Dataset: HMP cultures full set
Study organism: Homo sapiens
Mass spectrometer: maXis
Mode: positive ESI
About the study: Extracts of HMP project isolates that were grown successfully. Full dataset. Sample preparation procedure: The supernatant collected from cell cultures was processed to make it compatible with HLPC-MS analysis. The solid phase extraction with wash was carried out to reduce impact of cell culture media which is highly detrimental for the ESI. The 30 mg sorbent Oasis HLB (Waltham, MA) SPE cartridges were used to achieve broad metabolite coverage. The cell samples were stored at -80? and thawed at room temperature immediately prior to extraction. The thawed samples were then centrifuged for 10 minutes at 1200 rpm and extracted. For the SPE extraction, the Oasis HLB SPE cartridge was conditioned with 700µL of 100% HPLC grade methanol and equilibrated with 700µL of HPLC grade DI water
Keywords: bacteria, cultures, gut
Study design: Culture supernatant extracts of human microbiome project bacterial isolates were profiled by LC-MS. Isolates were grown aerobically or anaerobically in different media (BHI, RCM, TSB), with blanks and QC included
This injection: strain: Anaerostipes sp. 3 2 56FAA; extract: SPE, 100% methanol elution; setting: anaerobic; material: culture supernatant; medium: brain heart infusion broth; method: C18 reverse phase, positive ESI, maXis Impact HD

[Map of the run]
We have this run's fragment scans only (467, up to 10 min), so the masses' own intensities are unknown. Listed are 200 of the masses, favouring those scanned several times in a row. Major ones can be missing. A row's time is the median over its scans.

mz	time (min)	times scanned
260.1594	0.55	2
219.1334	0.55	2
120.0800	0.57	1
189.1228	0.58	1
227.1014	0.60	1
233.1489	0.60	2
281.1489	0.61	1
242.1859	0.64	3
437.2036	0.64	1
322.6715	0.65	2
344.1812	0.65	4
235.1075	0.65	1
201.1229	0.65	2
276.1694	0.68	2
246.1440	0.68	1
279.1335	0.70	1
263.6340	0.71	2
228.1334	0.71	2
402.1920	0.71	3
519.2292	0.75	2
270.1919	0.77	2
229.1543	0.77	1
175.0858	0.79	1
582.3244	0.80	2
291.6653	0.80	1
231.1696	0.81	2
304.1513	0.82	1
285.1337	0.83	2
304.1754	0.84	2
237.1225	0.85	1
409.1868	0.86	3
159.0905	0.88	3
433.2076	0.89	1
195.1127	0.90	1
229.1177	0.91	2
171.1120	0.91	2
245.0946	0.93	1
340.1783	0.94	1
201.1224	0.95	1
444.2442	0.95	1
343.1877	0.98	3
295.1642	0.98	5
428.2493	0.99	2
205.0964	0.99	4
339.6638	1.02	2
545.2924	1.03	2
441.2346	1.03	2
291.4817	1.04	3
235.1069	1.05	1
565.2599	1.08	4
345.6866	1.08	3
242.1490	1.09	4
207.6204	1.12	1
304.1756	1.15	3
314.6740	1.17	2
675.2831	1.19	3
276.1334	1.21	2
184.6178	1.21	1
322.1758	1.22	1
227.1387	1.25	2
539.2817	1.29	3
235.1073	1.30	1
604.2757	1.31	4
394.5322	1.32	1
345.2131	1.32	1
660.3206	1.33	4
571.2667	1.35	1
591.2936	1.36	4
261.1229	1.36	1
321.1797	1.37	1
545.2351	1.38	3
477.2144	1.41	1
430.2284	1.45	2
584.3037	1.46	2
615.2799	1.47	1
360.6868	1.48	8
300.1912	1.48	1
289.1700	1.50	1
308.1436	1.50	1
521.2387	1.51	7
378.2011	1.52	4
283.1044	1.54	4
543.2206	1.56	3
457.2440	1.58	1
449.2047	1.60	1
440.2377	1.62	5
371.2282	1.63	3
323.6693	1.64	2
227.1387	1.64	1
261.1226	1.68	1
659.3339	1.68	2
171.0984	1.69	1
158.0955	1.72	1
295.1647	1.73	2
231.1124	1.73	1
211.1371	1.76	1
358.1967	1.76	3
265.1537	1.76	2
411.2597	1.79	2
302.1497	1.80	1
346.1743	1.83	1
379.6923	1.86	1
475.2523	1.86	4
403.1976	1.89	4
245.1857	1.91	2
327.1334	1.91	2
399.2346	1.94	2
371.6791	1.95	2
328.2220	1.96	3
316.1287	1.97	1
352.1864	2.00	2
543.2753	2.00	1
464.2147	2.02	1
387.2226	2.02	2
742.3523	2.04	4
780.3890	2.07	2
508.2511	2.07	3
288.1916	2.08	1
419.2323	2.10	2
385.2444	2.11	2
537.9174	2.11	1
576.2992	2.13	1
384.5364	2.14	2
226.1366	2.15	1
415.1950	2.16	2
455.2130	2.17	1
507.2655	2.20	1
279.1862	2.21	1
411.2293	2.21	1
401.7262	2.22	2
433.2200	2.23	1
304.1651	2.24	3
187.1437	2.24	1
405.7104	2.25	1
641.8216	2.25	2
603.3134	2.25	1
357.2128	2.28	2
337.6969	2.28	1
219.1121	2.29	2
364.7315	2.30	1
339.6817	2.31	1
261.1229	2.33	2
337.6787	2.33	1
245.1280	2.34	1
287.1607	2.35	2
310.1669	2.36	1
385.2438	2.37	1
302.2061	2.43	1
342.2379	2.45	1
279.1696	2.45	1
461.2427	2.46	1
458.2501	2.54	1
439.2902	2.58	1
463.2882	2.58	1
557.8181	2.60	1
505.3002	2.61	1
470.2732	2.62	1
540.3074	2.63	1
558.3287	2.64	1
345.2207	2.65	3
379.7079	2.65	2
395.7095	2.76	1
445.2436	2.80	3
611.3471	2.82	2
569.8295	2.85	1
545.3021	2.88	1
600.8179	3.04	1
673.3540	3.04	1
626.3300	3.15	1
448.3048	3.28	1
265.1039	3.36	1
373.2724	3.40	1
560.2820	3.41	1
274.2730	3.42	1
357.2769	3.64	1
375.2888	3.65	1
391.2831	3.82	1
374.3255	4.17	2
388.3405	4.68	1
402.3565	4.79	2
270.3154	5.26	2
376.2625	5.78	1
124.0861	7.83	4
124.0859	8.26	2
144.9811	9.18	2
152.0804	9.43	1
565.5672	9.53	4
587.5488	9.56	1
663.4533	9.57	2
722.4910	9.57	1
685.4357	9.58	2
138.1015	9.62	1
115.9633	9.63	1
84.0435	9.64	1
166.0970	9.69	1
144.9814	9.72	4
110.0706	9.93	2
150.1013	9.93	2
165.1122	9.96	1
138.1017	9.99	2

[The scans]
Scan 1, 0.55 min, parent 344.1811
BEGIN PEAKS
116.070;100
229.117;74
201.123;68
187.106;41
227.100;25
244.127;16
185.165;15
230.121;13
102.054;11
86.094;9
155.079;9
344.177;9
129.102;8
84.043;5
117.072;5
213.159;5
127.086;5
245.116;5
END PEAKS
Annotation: Tentatively Val-Glu-Pro, CC(C)C(N)C(=O)NC(CCC(=O)O)C(=O)N1CCCC1C(=O)O or a related isomer (C15H25N3O6, [M+H]+). (p = 0.62).
Peak assignments:
- 102.054: C4H8NO2+
- 116.070: C5H10NO2+
- 127.086: C6H11N2O+
- 129.102: C6H13N2O+
- 155.079: C7H11N2O2+ (C8H15NO4 lost)
- 185.165: C10H21N2O+ (C5H5NO5 lost)
- 187.106: C8H15N2O3+ (C7H11NO3 lost)
- 201.123: C9H17N2O3+ (C6H9NO3 lost)
- 213.159: C11H21N2O2+ (C4H5NO4 lost)
- 227.100: C10H15N2O4+ (C5H11NO2 lost)
- 229.117: C10H17N2O4+ (C5H9NO2 lost)
- 244.127: C10H18N3O4+ (C5H8O2 lost)
- 344.177: precursor

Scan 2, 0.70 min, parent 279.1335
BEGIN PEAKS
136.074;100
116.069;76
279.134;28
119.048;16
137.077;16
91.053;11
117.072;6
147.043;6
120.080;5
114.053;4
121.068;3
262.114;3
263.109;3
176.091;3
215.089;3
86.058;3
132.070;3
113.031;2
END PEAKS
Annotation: Level 3: C14H18N2O4 | [M+H]+ | tyrosyl-proline or isomer | NC(Cc1ccc(O)cc1)C(=O)N1CCCC1C(=O)O.
Peak assignments:
- 91.053: C7H7+ (C7H12N2O4 lost)
- 116.069: C5H10NO2+ (C9H9NO2 lost)
- 119.048: C8H7O+ (C6H12N2O3 lost)
- 136.074: C8H10NO+ (C6H9NO3 lost)
- 147.043: C9H7O2+ (C5H12N2O2 lost)
- 279.134: precursor

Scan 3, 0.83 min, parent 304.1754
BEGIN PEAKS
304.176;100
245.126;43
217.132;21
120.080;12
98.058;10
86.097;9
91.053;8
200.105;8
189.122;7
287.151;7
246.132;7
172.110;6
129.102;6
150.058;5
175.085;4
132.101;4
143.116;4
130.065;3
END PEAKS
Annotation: Likely N=C(N)NCCCC1NC(=O)C(Cc2ccccc2)NC1=O or a close isomer (C15H21N5O2, [M+H]+). (p = 0.74).
Peak assignments:
- 86.097: C5H12N+
- 91.053: C7H7+
- 129.102: C6H13N2O+ (C9H9N3O lost)
- 130.065: C9H8N+ (C6H14N4O2 lost)
- 132.101: C6H14NO2+ (C9H8N4 lost)
- 143.116: C7H15N2O+ (C8H7N3O lost)
- 172.110: C12H14N+ (C3H8N4O2 lost)
- 175.085: C10H11N2O+ (C5H11N3O lost)
- 200.105: C13H14NO+ (C2H8N4O lost)
- 217.132: C13H17N2O+ (C2H5N3O lost)
- 245.126: C14H17N2O2+ (CH5N3 lost)
- 304.176: precursor

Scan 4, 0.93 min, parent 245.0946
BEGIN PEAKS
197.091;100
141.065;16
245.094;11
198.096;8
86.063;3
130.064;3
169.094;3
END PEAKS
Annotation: Tentatively CSCCC1NC(=O)C2CC(O)CN2C1=O or a related isomer (C10H16N2O3S, [M+H]+). (p = 0.61).
Peak assignments:
- 141.065: C6H9N2O2+ (C4H8OS lost)
- 197.091: C9H13N2O3+ (CH4S lost)
- 245.094: precursor

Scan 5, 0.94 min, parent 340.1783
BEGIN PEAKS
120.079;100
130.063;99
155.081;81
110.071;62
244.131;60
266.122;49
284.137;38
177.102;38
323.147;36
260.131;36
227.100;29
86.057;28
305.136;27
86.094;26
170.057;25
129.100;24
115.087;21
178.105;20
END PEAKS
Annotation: Likely Alogliptin, Cn1c(=O)cc(N2CCCC(N)C2)n(Cc2ccccc2C#N)c1=O or a close isomer (C18H21N5O2, [M+H]+). This scan alone may not settle the call. (p = 0.75).
Ranked candidates for C18H21N5O2 [M+H]+:
- 0.42 Alogliptin, Cn1c(=O)cc(N2CCCC(N)C2)n(Cc2ccccc2C#N)c1=O
- 0.58 other
Peak assignments:
- 110.071: C5H8N3+
- 130.063: C9H8N+
- 155.081: C7H11N2O2+ (C11H11N3 lost)
- 170.057: C9H6N4+•
- 177.102: C10H13N2O+ (C8H9N3O lost)
- 284.137: C16H18N3O2+ (C2H4N2 lost)
- 305.136: C18H17N4O+ (H2O + NH3 lost)
- 323.147: C18H19N4O2+ (NH3 lost)

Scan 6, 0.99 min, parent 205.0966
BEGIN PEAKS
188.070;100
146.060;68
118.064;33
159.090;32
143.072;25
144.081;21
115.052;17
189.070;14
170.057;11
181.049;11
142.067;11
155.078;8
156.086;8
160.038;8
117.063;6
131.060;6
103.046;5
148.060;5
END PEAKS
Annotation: Formula C11H12N2O2, ion [M+H]+. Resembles Tryptophan (NC(Cc1c[nH]c2ccccc12)C(=O)O) but not peak for peak; possibly an isomer. (Organoheterocyclic compounds / Indoles and derivatives).
Peak assignments:
- 118.064: C8H8N+ (C3H5NO2 lost)
- 143.072: C10H9N+•
- 144.081: C10H10N+ (CH3NO2 lost)
- 146.060: C9H8NO+ (C2H5NO lost)
- 159.090: C10H11N2+ (CH2O2 lost)
- 188.070: C11H10NO2+ (NH3 lost)

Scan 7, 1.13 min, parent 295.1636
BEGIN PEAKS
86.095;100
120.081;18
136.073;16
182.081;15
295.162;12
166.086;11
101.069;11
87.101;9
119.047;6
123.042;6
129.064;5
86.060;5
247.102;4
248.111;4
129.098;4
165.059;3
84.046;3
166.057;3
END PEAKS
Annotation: Tentatively H-Leu-Tyr-OH, CC(C)CC(N)C(=O)NC(Cc1ccc(O)cc1)C(=O)O or a related isomer (C15H22N2O4, [M+H]+). (p = 0.65). Class: Carboxylic acids and derivatives.
Peak assignments:
- 86.060: C4H8NO+
- 86.095: C5H12N+
- 101.069: C4H9N2O+ (C11H14O3 lost)
- 129.064: C5H9N2O2+ (C10H14O2 lost)
- 166.086: C9H12NO2+ (C6H11NO2 lost)
- 182.081: C9H12NO3+ (C6H11NO lost)
- 295.162: precursor

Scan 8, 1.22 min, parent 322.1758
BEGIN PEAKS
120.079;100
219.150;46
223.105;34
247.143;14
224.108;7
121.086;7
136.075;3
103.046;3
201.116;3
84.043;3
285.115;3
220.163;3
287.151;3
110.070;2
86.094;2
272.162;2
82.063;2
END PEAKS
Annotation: Likely Val-Phe-Gly, CC(C)C(N)C(=O)NC(Cc1ccccc1)C(=O)NCC(=O)O or a close isomer (C16H23N3O4, [M+H]+). (p = 0.76). Class: Polypeptides.
Peak assignments:
- 121.086: C5H13O3+
- 223.105: C11H15N2O3+ (C5H9NO lost)
- 247.143: C14H19N2O2+ (C2H5NO2 lost)

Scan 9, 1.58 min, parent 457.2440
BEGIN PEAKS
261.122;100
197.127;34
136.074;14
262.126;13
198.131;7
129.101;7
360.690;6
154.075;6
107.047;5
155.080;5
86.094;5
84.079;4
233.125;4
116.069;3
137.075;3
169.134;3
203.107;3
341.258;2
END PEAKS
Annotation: Tentatively Mabetailiamide, CC(C)C1NC(=O)C2CCCN2C(=O)C(Cc2ccc(O)cc2)NC(=O)C2CCCN2C1=O or a related isomer (C24H32N4O5, [M+H]+). (p = 0.58). Class: Carboxylic acids and derivatives.
Peak assignments:
- 129.101: C6H13N2O+
- 136.074: C8H10NO+
- 155.080: C7H11N2O2+
- 197.127: C10H17N2O2+
- 261.122: C14H17N2O3+ (C10H16N2O2 lost)

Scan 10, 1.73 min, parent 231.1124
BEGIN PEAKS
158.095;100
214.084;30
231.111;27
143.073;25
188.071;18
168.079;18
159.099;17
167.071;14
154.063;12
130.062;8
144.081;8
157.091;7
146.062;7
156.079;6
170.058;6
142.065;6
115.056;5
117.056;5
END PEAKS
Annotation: Tentative: Tetrahydroharman-3-carboxylic acid (C13H14N2O2, [M+H]+), CC1NC(C(=O)O)Cc2c1[nH]c1ccccc21, or a close isomer. Compound class: Harmala alkaloids.
Peak assignments:
- 142.065: C10H8N+ (C3H7NO2 lost)
- 144.081: C10H10N+ (C3H5NO2 lost)
- 156.079: C11H10N+ (C2H5NO2 lost)
- 158.095: C11H12N+ (C2H3NO2 lost)
- 167.071: C12H9N+•
- 168.079: C12H10N+ (CH5NO2 lost)
- 188.071: C11H10NO2+ (C2H5N lost)
- 214.084: C13H12NO2+ (NH3 lost)
- 231.111: precursor

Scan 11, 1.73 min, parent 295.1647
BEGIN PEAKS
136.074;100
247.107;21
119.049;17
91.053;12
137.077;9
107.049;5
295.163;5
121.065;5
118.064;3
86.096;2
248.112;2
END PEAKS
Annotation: [M+H]+ of C15H22N2O4: H-Tyr-Leu-OH, CC(C)CC(NC(=O)C(N)Cc1ccc(O)cc1)C(=O)O, or an isomer much like it. (p = 0.93). Class: Carboxylic acids and derivatives.
Ranked candidates for C15H22N2O4 [M+H]+:
- 0.40 H-Tyr-Leu-OH, CC(C)CC(NC(=O)C(N)Cc1ccc(O)cc1)C(=O)O
- 0.09 H-Tyr-Ile-OH, CCC(C)C(NC(=O)C(N)Cc1ccc(O)cc1)C(=O)O
- 0.51 other
Peak assignments:
- 91.053: C7H7+
- 107.049: C7H7O+ (C8H16N2O3 lost)
- 119.049: C8H7O+ (C7H16N2O3 lost)
- 121.065: C8H9O+ (C7H14N2O3 lost)
- 136.074: C8H10NO+ (C7H13NO3 lost)
- 247.107: C13H15N2O3+
- 295.163: precursor

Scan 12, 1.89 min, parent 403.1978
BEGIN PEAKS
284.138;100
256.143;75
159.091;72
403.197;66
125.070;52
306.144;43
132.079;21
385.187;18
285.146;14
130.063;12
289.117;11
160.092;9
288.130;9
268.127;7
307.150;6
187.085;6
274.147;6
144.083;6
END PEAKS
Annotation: Tentatively CC(O)C(NC(=O)C(Cc1c[nH]c2ccccc12)NC(=O)C1CCCN1)C(=O)O or a related isomer (C20H26N4O5, [M+H]+). (p = 0.67). Class: Carboxylic acids and derivatives.
Peak assignments:
- 125.070: C6H9N2O+
- 130.063: C9H8N+
- 132.079: C9H10N+
- 159.091: C10H11N2+
- 187.085: C11H11N2O+
- 256.143: C15H18N3O+ (C5H9NO4 lost)
- 268.127: C12H18N3O4+ (C8H9NO lost)
- 284.138: C16H18N3O2+ (C4H9NO3 lost)
- 285.146: C18H21O3+ (C2H6N4O2 lost)
- 289.117: C15H17N2O4+ (C5H10N2O lost)
- 306.144: C15H20N3O4+ (C5H7NO lost)
- 385.187: C20H25N4O4+ (H2O lost)
- 403.197: precursor

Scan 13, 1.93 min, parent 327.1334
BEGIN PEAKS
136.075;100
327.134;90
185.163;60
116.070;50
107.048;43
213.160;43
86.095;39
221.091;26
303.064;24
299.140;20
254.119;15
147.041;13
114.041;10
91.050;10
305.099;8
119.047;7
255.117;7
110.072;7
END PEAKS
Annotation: Likely O=C1NC(Cc2ccc(O)cc2)C(=O)NC1Cc1ccc(O)cc1 or a close isomer (C18H18N2O4, [M+H]+). (p = 0.78). Class: Carboxylic acids and derivatives.
Peak assignments:
- 86.095: C5H12N+
- 91.050: C2H7N2O2+
- 107.048: C7H7O+
- 116.070: C5H10NO2+
- 136.075: C8H10NO+ (C10H9NO3 lost)
- 221.091: C11H13N2O3+ (C7H6O lost)
- 327.134: precursor

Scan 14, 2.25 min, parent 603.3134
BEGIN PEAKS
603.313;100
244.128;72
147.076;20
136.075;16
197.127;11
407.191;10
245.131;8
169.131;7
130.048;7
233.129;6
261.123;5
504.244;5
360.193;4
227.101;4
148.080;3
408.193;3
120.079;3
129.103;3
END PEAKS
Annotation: Likely CC(C)C(N)C(=O)N1CCCC1C(=O)NC(Cc1ccc(O)cc1)C(=O)N1CCCC1C(=O)NC(CCC(N)=O)C(=O)O or a close isomer (C29H42N6O8, [M+H]+). (p = 0.76).
Peak assignments:
- 130.048: C5H8NO3+
- 136.075: C8H10NO+
- 147.076: C5H11N2O3+
- 197.127: C10H17N2O2+
- 233.129: C13H17N2O2+
- 244.128: C10H18N3O4+
- 261.123: C14H17N2O3+
- 360.193: C24H26NO2+
- 504.244: C24H34N5O7+ (C5H9NO lost)
- 603.313: precursor

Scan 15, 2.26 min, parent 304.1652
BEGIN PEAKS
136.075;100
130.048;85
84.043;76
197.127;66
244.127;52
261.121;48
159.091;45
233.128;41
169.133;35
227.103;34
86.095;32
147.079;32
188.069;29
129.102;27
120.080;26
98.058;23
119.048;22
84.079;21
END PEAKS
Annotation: Tentatively Val-trp, CC(C)C(N)C(=O)NC(Cc1c[nH]c2ccccc12)C(=O)O or a related isomer (C16H21N3O3, [M+H]+). (p = 0.67).
Ranked candidates for C16H21N3O3 [M+H]+:
- 0.19 Val-trp, CC(C)C(N)C(=O)NC(Cc1c[nH]c2ccccc12)C(=O)O
- 0.17 tryptophylvaline, CC(C)C(NC(=O)C(N)Cc1c[nH]c2ccccc12)C(=O)O
- 0.64 other
Peak assignments:
- 84.043: C4H6NO+
- 119.048: C8H7O+ (C8H15N3O2 lost)
- 129.102: C6H13N2O+ (C10H9NO2 lost)
- 130.048: C5H8NO3+ (C11H14N2 lost)
- 136.075: C8H10NO+ (C8H12N2O2 lost)
- 147.079: C10H11O+ (C6H11N3O2 lost)
- 159.091: C10H11N2+ (C6H11NO3 lost)
- 169.133: C9H17N2O+ (C7H5NO2 lost)
- 188.069: C11H10NO2+ (C5H12N2O lost)
- 197.127: C10H17N2O2+ (C6H5NO lost)
- 227.103: C13H13N3O+•
- 233.128: C13H17N2O2+ (C3H5NO lost)
- 261.121: C14H17N2O3+ (C2H5N lost)

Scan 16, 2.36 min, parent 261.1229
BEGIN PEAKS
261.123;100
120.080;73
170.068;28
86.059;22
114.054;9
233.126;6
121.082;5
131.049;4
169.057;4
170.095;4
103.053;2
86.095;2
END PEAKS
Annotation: Level 3: C14H16N2O3 | [M+H]+ | cyclo(Phe-4-Hyp) or isomer | O=C1NC(Cc2ccccc2)C(=O)N2CC(O)CC12.
Peak assignments:
- 103.053: C8H7+ (C6H10N2O3 lost)
- 114.054: C5H8NO2+ (C9H9NO lost)
- 131.049: C9H7O+ (C5H10N2O2 lost)
- 170.068: C7H10N2O3+•
- 233.126: C13H17N2O2+ (CO lost)
- 261.123: precursor

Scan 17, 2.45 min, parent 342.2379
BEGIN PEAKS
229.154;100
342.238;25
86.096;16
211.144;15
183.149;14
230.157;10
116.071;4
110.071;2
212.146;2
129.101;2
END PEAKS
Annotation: Putatively diprotin A (C17H31N3O4, [M+H]+): CCC(C)C(N)C(=O)N1CCCC1C(=O)NC(C(=O)O)C(C)CC Regioisomers cannot be ruled out by MS2. Class: Organic acids and derivatives / Carboxylic acids and derivatives.
Peak assignments:
- 86.096: C5H12N+
- 183.149: C10H19N2O+ (C7H13NO3 lost)
- 211.144: C11H19N2O2+ (C6H13NO2 lost)
- 229.154: C11H21N2O3+ (C6H11NO lost)
- 342.238: precursor

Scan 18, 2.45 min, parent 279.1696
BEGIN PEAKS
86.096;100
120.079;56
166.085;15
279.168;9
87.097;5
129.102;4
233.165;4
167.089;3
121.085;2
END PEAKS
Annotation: [M+H]+, C15H22N2O3, CC(C)CC(N)C(=O)NC(Cc1ccccc1)C(=O)O, H-Leu-Phe-OH [level 2] Regioisomers cannot be ruled out by MS2.
Peak assignments:
- 86.096: C5H12N+ (C10H11NO3 lost)
- 129.102: C6H13N2O+ (C9H10O2 lost)
- 166.085: C9H12NO2+ (C6H11NO lost)
- 279.168: precursor

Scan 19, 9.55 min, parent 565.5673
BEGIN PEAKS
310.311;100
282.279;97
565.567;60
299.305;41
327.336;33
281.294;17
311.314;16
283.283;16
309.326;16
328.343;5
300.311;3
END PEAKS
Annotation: Likely N-[2-(hexadecanoylamino)ethyl]octadecanamide, CCCCCCCCCCCCCCCCCC(=O)NCCNC(=O)CCCCCCCCCCCCCCC or a close isomer (C36H72N2O2, [M+H]+). (p = 0.73). Class: Fatty Acyls.
Peak assignments:
- 281.294: C18H37N2+
- 282.279: C18H36NO+
- 299.305: C18H39N2O+
- 309.326: C20H41N2+
- 310.311: C20H40NO+
- 327.336: C20H43N2O+
- 565.567: precursor

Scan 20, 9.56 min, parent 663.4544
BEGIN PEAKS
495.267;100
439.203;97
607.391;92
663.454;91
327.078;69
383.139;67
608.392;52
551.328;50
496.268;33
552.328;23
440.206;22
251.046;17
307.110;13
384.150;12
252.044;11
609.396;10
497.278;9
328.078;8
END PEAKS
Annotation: Level 3: C42H63O4P | [M+H]+ | Tris(2,4-di-tert-butylphenyl)phosphate or isomer | CC(C)(C)c1ccc(OP(=O)(Oc2ccc(C(C)(C)C)cc2C(C)(C)C)Oc2ccc(C(C)(C)C)cc2C(C)(C)C)c(C(C)(C)C)c1.
Peak assignments:
- 383.139: C22H24O4P+
- 439.203: C26H32O4P+
- 495.267: C30H40O4P+ (C12H24 lost)
- 497.278: C30H42O4P+ (C12H22 lost)
- 551.328: C34H48O4P+ (C8H16 lost)
- 607.391: C38H56O4P+ (C4H8 lost)
- 608.392: C38H57O4P+•
- 663.454: precursor

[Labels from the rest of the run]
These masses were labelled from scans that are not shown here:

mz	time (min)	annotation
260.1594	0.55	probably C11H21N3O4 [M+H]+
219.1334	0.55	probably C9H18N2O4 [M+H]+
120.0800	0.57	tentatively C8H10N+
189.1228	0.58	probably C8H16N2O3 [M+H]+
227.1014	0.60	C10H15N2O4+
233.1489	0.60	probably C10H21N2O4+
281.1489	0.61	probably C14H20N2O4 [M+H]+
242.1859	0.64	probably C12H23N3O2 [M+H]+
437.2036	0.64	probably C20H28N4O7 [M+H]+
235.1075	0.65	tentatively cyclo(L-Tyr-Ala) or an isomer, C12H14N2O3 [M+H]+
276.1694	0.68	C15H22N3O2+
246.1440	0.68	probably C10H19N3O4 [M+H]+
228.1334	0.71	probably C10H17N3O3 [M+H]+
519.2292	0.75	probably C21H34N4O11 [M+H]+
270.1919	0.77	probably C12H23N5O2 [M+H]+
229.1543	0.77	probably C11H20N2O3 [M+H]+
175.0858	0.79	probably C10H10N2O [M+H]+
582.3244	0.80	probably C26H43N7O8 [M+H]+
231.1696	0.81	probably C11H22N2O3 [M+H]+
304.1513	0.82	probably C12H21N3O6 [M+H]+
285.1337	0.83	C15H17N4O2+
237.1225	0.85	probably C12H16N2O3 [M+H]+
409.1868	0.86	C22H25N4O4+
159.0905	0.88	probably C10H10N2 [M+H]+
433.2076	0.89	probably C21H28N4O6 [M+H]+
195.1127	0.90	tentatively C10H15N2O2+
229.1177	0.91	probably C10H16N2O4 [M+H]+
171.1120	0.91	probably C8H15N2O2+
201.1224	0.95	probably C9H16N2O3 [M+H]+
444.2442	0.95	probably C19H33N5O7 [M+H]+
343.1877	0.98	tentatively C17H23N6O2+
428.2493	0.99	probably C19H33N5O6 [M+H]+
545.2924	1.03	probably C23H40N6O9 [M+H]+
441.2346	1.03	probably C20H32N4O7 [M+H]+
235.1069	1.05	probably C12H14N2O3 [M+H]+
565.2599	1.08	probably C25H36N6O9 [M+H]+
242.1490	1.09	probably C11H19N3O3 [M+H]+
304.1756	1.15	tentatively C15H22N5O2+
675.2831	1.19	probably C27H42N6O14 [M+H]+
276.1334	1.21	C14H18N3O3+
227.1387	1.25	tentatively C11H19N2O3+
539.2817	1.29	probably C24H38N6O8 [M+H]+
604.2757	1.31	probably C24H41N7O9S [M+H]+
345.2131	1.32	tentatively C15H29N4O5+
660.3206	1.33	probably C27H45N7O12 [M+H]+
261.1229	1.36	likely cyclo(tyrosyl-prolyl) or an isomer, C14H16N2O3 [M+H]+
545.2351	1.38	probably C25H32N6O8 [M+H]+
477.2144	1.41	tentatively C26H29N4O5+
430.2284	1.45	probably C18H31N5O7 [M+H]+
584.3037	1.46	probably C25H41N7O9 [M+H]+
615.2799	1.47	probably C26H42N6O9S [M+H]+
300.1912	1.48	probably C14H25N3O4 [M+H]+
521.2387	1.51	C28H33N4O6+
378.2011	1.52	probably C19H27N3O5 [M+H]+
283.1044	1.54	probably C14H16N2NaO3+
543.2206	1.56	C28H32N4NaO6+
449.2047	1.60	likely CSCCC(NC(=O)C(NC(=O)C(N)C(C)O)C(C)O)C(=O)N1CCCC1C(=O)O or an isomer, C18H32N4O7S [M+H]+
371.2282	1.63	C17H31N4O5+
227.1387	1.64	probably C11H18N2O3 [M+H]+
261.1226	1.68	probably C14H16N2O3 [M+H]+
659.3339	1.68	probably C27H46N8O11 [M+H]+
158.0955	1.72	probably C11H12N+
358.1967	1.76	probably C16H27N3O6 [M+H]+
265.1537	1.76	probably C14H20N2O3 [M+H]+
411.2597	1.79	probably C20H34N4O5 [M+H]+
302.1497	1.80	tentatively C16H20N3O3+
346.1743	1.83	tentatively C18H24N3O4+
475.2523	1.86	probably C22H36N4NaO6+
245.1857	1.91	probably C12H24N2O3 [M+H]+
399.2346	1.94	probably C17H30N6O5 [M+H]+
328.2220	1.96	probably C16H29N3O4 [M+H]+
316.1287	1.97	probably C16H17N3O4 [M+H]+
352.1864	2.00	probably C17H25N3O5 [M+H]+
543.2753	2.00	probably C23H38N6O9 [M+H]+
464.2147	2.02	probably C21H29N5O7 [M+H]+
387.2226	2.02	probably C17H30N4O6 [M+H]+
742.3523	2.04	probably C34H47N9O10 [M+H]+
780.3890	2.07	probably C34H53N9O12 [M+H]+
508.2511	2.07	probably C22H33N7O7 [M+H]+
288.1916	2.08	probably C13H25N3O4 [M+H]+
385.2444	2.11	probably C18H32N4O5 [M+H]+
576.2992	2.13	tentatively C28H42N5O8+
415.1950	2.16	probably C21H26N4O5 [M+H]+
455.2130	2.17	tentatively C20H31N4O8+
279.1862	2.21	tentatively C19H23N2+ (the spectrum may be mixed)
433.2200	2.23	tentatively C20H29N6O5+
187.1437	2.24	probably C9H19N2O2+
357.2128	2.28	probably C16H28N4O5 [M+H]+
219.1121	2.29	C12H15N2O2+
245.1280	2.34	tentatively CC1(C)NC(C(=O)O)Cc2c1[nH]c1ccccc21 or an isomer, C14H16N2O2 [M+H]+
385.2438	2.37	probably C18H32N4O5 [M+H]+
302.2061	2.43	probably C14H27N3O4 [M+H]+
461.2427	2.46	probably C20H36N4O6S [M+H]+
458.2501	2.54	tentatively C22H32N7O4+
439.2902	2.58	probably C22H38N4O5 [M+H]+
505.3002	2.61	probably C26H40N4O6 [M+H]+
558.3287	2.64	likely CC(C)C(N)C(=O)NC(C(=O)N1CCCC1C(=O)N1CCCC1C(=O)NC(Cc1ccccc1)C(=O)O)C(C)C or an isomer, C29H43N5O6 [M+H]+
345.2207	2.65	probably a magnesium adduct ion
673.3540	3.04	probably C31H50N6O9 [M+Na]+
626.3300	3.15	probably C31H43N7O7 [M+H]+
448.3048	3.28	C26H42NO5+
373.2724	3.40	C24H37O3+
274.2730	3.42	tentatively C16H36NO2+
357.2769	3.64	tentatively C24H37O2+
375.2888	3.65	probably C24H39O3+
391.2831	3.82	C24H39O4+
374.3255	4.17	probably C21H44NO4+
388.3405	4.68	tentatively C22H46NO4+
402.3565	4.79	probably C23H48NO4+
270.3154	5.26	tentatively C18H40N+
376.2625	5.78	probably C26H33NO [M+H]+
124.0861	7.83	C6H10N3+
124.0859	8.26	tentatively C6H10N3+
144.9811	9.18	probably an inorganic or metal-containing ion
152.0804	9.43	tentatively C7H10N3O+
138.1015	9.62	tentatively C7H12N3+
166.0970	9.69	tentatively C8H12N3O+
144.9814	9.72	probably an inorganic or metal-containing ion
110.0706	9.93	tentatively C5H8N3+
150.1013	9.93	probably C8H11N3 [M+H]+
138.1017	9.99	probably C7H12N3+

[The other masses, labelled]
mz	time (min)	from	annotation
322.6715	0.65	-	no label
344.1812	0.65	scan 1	tentatively Val-Glu-Pro or an isomer, C15H25N3O6 [M+H]+
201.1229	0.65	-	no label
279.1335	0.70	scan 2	tentatively tyrosyl-proline or an isomer, C14H18N2O4 [M+H]+
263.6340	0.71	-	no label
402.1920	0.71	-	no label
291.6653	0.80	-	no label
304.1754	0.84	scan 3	likely N=C(N)NCCCC1NC(=O)C(Cc2ccccc2)NC1=O or an isomer, C15H21N5O2 [M+H]+
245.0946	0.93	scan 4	tentatively CSCCC1NC(=O)C2CC(O)CN2C1=O or an isomer, C10H16N2O3S [M+H]+
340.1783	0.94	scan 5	likely Alogliptin or an isomer, C18H21N5O2 [M+H]+
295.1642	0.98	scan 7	tentatively H-Leu-Tyr-OH or an isomer, C15H22N2O4 [M+H]+
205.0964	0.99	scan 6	tentatively Tryptophan or an isomer, C11H12N2O2 [M+H]+
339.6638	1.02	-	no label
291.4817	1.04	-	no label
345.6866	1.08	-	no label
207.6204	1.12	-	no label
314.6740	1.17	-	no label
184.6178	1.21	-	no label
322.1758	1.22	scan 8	likely Val-Phe-Gly or an isomer, C16H23N3O4 [M+H]+
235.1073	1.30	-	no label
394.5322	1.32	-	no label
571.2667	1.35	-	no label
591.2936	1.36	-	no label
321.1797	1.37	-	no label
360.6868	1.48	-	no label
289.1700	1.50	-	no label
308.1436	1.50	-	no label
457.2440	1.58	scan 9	tentatively Mabetailiamide or an isomer, C24H32N4O5 [M+H]+
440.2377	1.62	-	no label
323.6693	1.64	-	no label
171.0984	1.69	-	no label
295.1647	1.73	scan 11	H-Tyr-Leu-OH or an isomer, C15H22N2O4 [M+H]+
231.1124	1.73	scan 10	tentatively Tetrahydroharman-3-carboxylic acid or an isomer, C13H14N2O2 [M+H]+
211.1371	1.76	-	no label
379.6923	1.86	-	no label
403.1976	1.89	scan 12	tentatively CC(O)C(NC(=O)C(Cc1c[nH]c2ccccc12)NC(=O)C1CCCN1)C(=O)O or an isomer, C20H26N4O5 [M+H]+
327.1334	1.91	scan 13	likely O=C1NC(Cc2ccc(O)cc2)C(=O)NC1Cc1ccc(O)cc1 or an isomer, C18H18N2O4 [M+H]+
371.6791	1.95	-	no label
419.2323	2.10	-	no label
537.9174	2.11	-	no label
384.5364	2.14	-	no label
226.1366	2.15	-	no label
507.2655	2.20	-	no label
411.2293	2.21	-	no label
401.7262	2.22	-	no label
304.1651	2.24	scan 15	tentatively Val-trp or an isomer, C16H21N3O3 [M+H]+
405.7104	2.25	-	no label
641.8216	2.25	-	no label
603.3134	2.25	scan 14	likely CC(C)C(N)C(=O)N1CCCC1C(=O)NC(Cc1ccc(O)cc1)C(=O)N1CCCC1C(=O)NC(CCC(N)=O)C(=O)O or an isomer, C29H42N6O8 [M+H]+
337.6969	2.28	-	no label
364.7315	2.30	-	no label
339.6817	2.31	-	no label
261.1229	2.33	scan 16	tentatively cyclo(Phe-4-Hyp) or an isomer, C14H16N2O3 [M+H]+
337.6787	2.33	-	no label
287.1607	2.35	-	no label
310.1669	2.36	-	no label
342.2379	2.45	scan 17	putatively diprotin A or an isomer, C17H31N3O4 [M+H]+
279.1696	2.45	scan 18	putatively H-Leu-Phe-OH or an isomer, C15H22N2O3 [M+H]+
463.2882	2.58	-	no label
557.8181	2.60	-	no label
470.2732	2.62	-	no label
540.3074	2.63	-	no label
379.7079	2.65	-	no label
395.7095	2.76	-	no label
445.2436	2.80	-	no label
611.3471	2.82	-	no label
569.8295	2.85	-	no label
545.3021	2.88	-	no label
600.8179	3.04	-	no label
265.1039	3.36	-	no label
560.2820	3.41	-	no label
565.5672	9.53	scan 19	likely N-[2-(hexadecanoylamino)ethyl]octadecanamide or an isomer, C36H72N2O2 [M+H]+, usually a lab contaminant
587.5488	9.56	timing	probably [M+Na]+ of the molecule that gives 565.5672 (likely N-[2-(hexadecanoylamino)ethyl]octadecanamide or an isomer), usually a lab contaminant
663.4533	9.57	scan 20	tentatively Tris(2,4-di-tert-butylphenyl)phosphate or an isomer, C42H63O4P [M+H]+, usually a lab contaminant
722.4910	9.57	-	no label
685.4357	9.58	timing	probably [M+Na]+ of the molecule that gives 663.4533 (tentatively Tris(2,4-di-tert-butylphenyl)phosphate or an isomer), usually a lab contaminant
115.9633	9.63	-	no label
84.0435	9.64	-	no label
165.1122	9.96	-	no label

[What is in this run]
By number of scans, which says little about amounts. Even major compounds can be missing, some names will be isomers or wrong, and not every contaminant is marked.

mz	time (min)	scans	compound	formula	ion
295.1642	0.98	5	tentatively H-Leu-Tyr-OH or an isomer	C15H22N2O4	[M+H]+
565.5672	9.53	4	likely N-[2-(hexadecanoylamino)ethyl]octadecanamide or an isomer, usually a lab contaminant	C36H72N2O2	[M+H]+
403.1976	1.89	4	tentatively CC(O)C(NC(=O)C(Cc1c[nH]c2ccccc12)NC(=O)C1CCCN1)C(=O)O or an isomer	C20H26N4O5	[M+H]+
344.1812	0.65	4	tentatively Val-Glu-Pro or an isomer	C15H25N3O6	[M+H]+
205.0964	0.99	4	tentatively Tryptophan or an isomer	C11H12N2O2	[M+H]+
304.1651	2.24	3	tentatively Val-trp or an isomer	C16H21N3O3	[M+H]+
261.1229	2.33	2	tentatively cyclo(Phe-4-Hyp) or an isomer	C14H16N2O3	[M+H]+
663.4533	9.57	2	tentatively Tris(2,4-di-tert-butylphenyl)phosphate or an isomer, usually a lab contaminant	C42H63O4P	[M+H]+
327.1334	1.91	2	likely O=C1NC(Cc2ccc(O)cc2)C(=O)NC1Cc1ccc(O)cc1 or an isomer	C18H18N2O4	[M+H]+
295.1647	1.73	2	H-Tyr-Leu-OH or an isomer	C15H22N2O4	[M+H]+
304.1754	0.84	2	likely N=C(N)NCCCC1NC(=O)C(Cc2ccccc2)NC1=O or an isomer	C15H21N5O2	[M+H]+
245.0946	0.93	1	tentatively CSCCC1NC(=O)C2CC(O)CN2C1=O or an isomer	C10H16N2O3S	[M+H]+
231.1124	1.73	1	tentatively Tetrahydroharman-3-carboxylic acid or an isomer	C13H14N2O2	[M+H]+
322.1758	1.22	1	likely Val-Phe-Gly or an isomer	C16H23N3O4	[M+H]+
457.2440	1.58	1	tentatively Mabetailiamide or an isomer	C24H32N4O5	[M+H]+
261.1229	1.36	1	likely cyclo(tyrosyl-prolyl) or an isomer	C14H16N2O3	[M+H]+
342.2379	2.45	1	putatively diprotin A or an isomer	C17H31N3O4	[M+H]+
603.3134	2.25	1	likely CC(C)C(N)C(=O)N1CCCC1C(=O)NC(Cc1ccc(O)cc1)C(=O)N1CCCC1C(=O)NC(CCC(N)=O)C(=O)O or an isomer	C29H42N6O8	[M+H]+
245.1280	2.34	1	tentatively CC1(C)NC(C(=O)O)Cc2c1[nH]c1ccccc21 or an isomer	C14H16N2O2	[M+H]+
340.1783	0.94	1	likely Alogliptin or an isomer	C18H21N5O2	[M+H]+
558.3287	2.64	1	likely CC(C)C(N)C(=O)NC(C(=O)N1CCCC1C(=O)N1CCCC1C(=O)NC(Cc1ccccc1)C(=O)O)C(C)C or an isomer	C29H43N5O6	[M+H]+
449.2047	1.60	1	likely CSCCC(NC(=O)C(NC(=O)C(N)C(C)O)C(C)O)C(=O)N1CCCC1C(=O)O or an isomer	C18H32N4O7S	[M+H]+
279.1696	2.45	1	putatively H-Leu-Phe-OH or an isomer	C15H22N2O3	[M+H]+
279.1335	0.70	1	tentatively tyrosyl-proline or an isomer	C14H18N2O4	[M+H]+
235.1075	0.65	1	tentatively cyclo(L-Tyr-Ala) or an isomer	C12H14N2O3	[M+H]+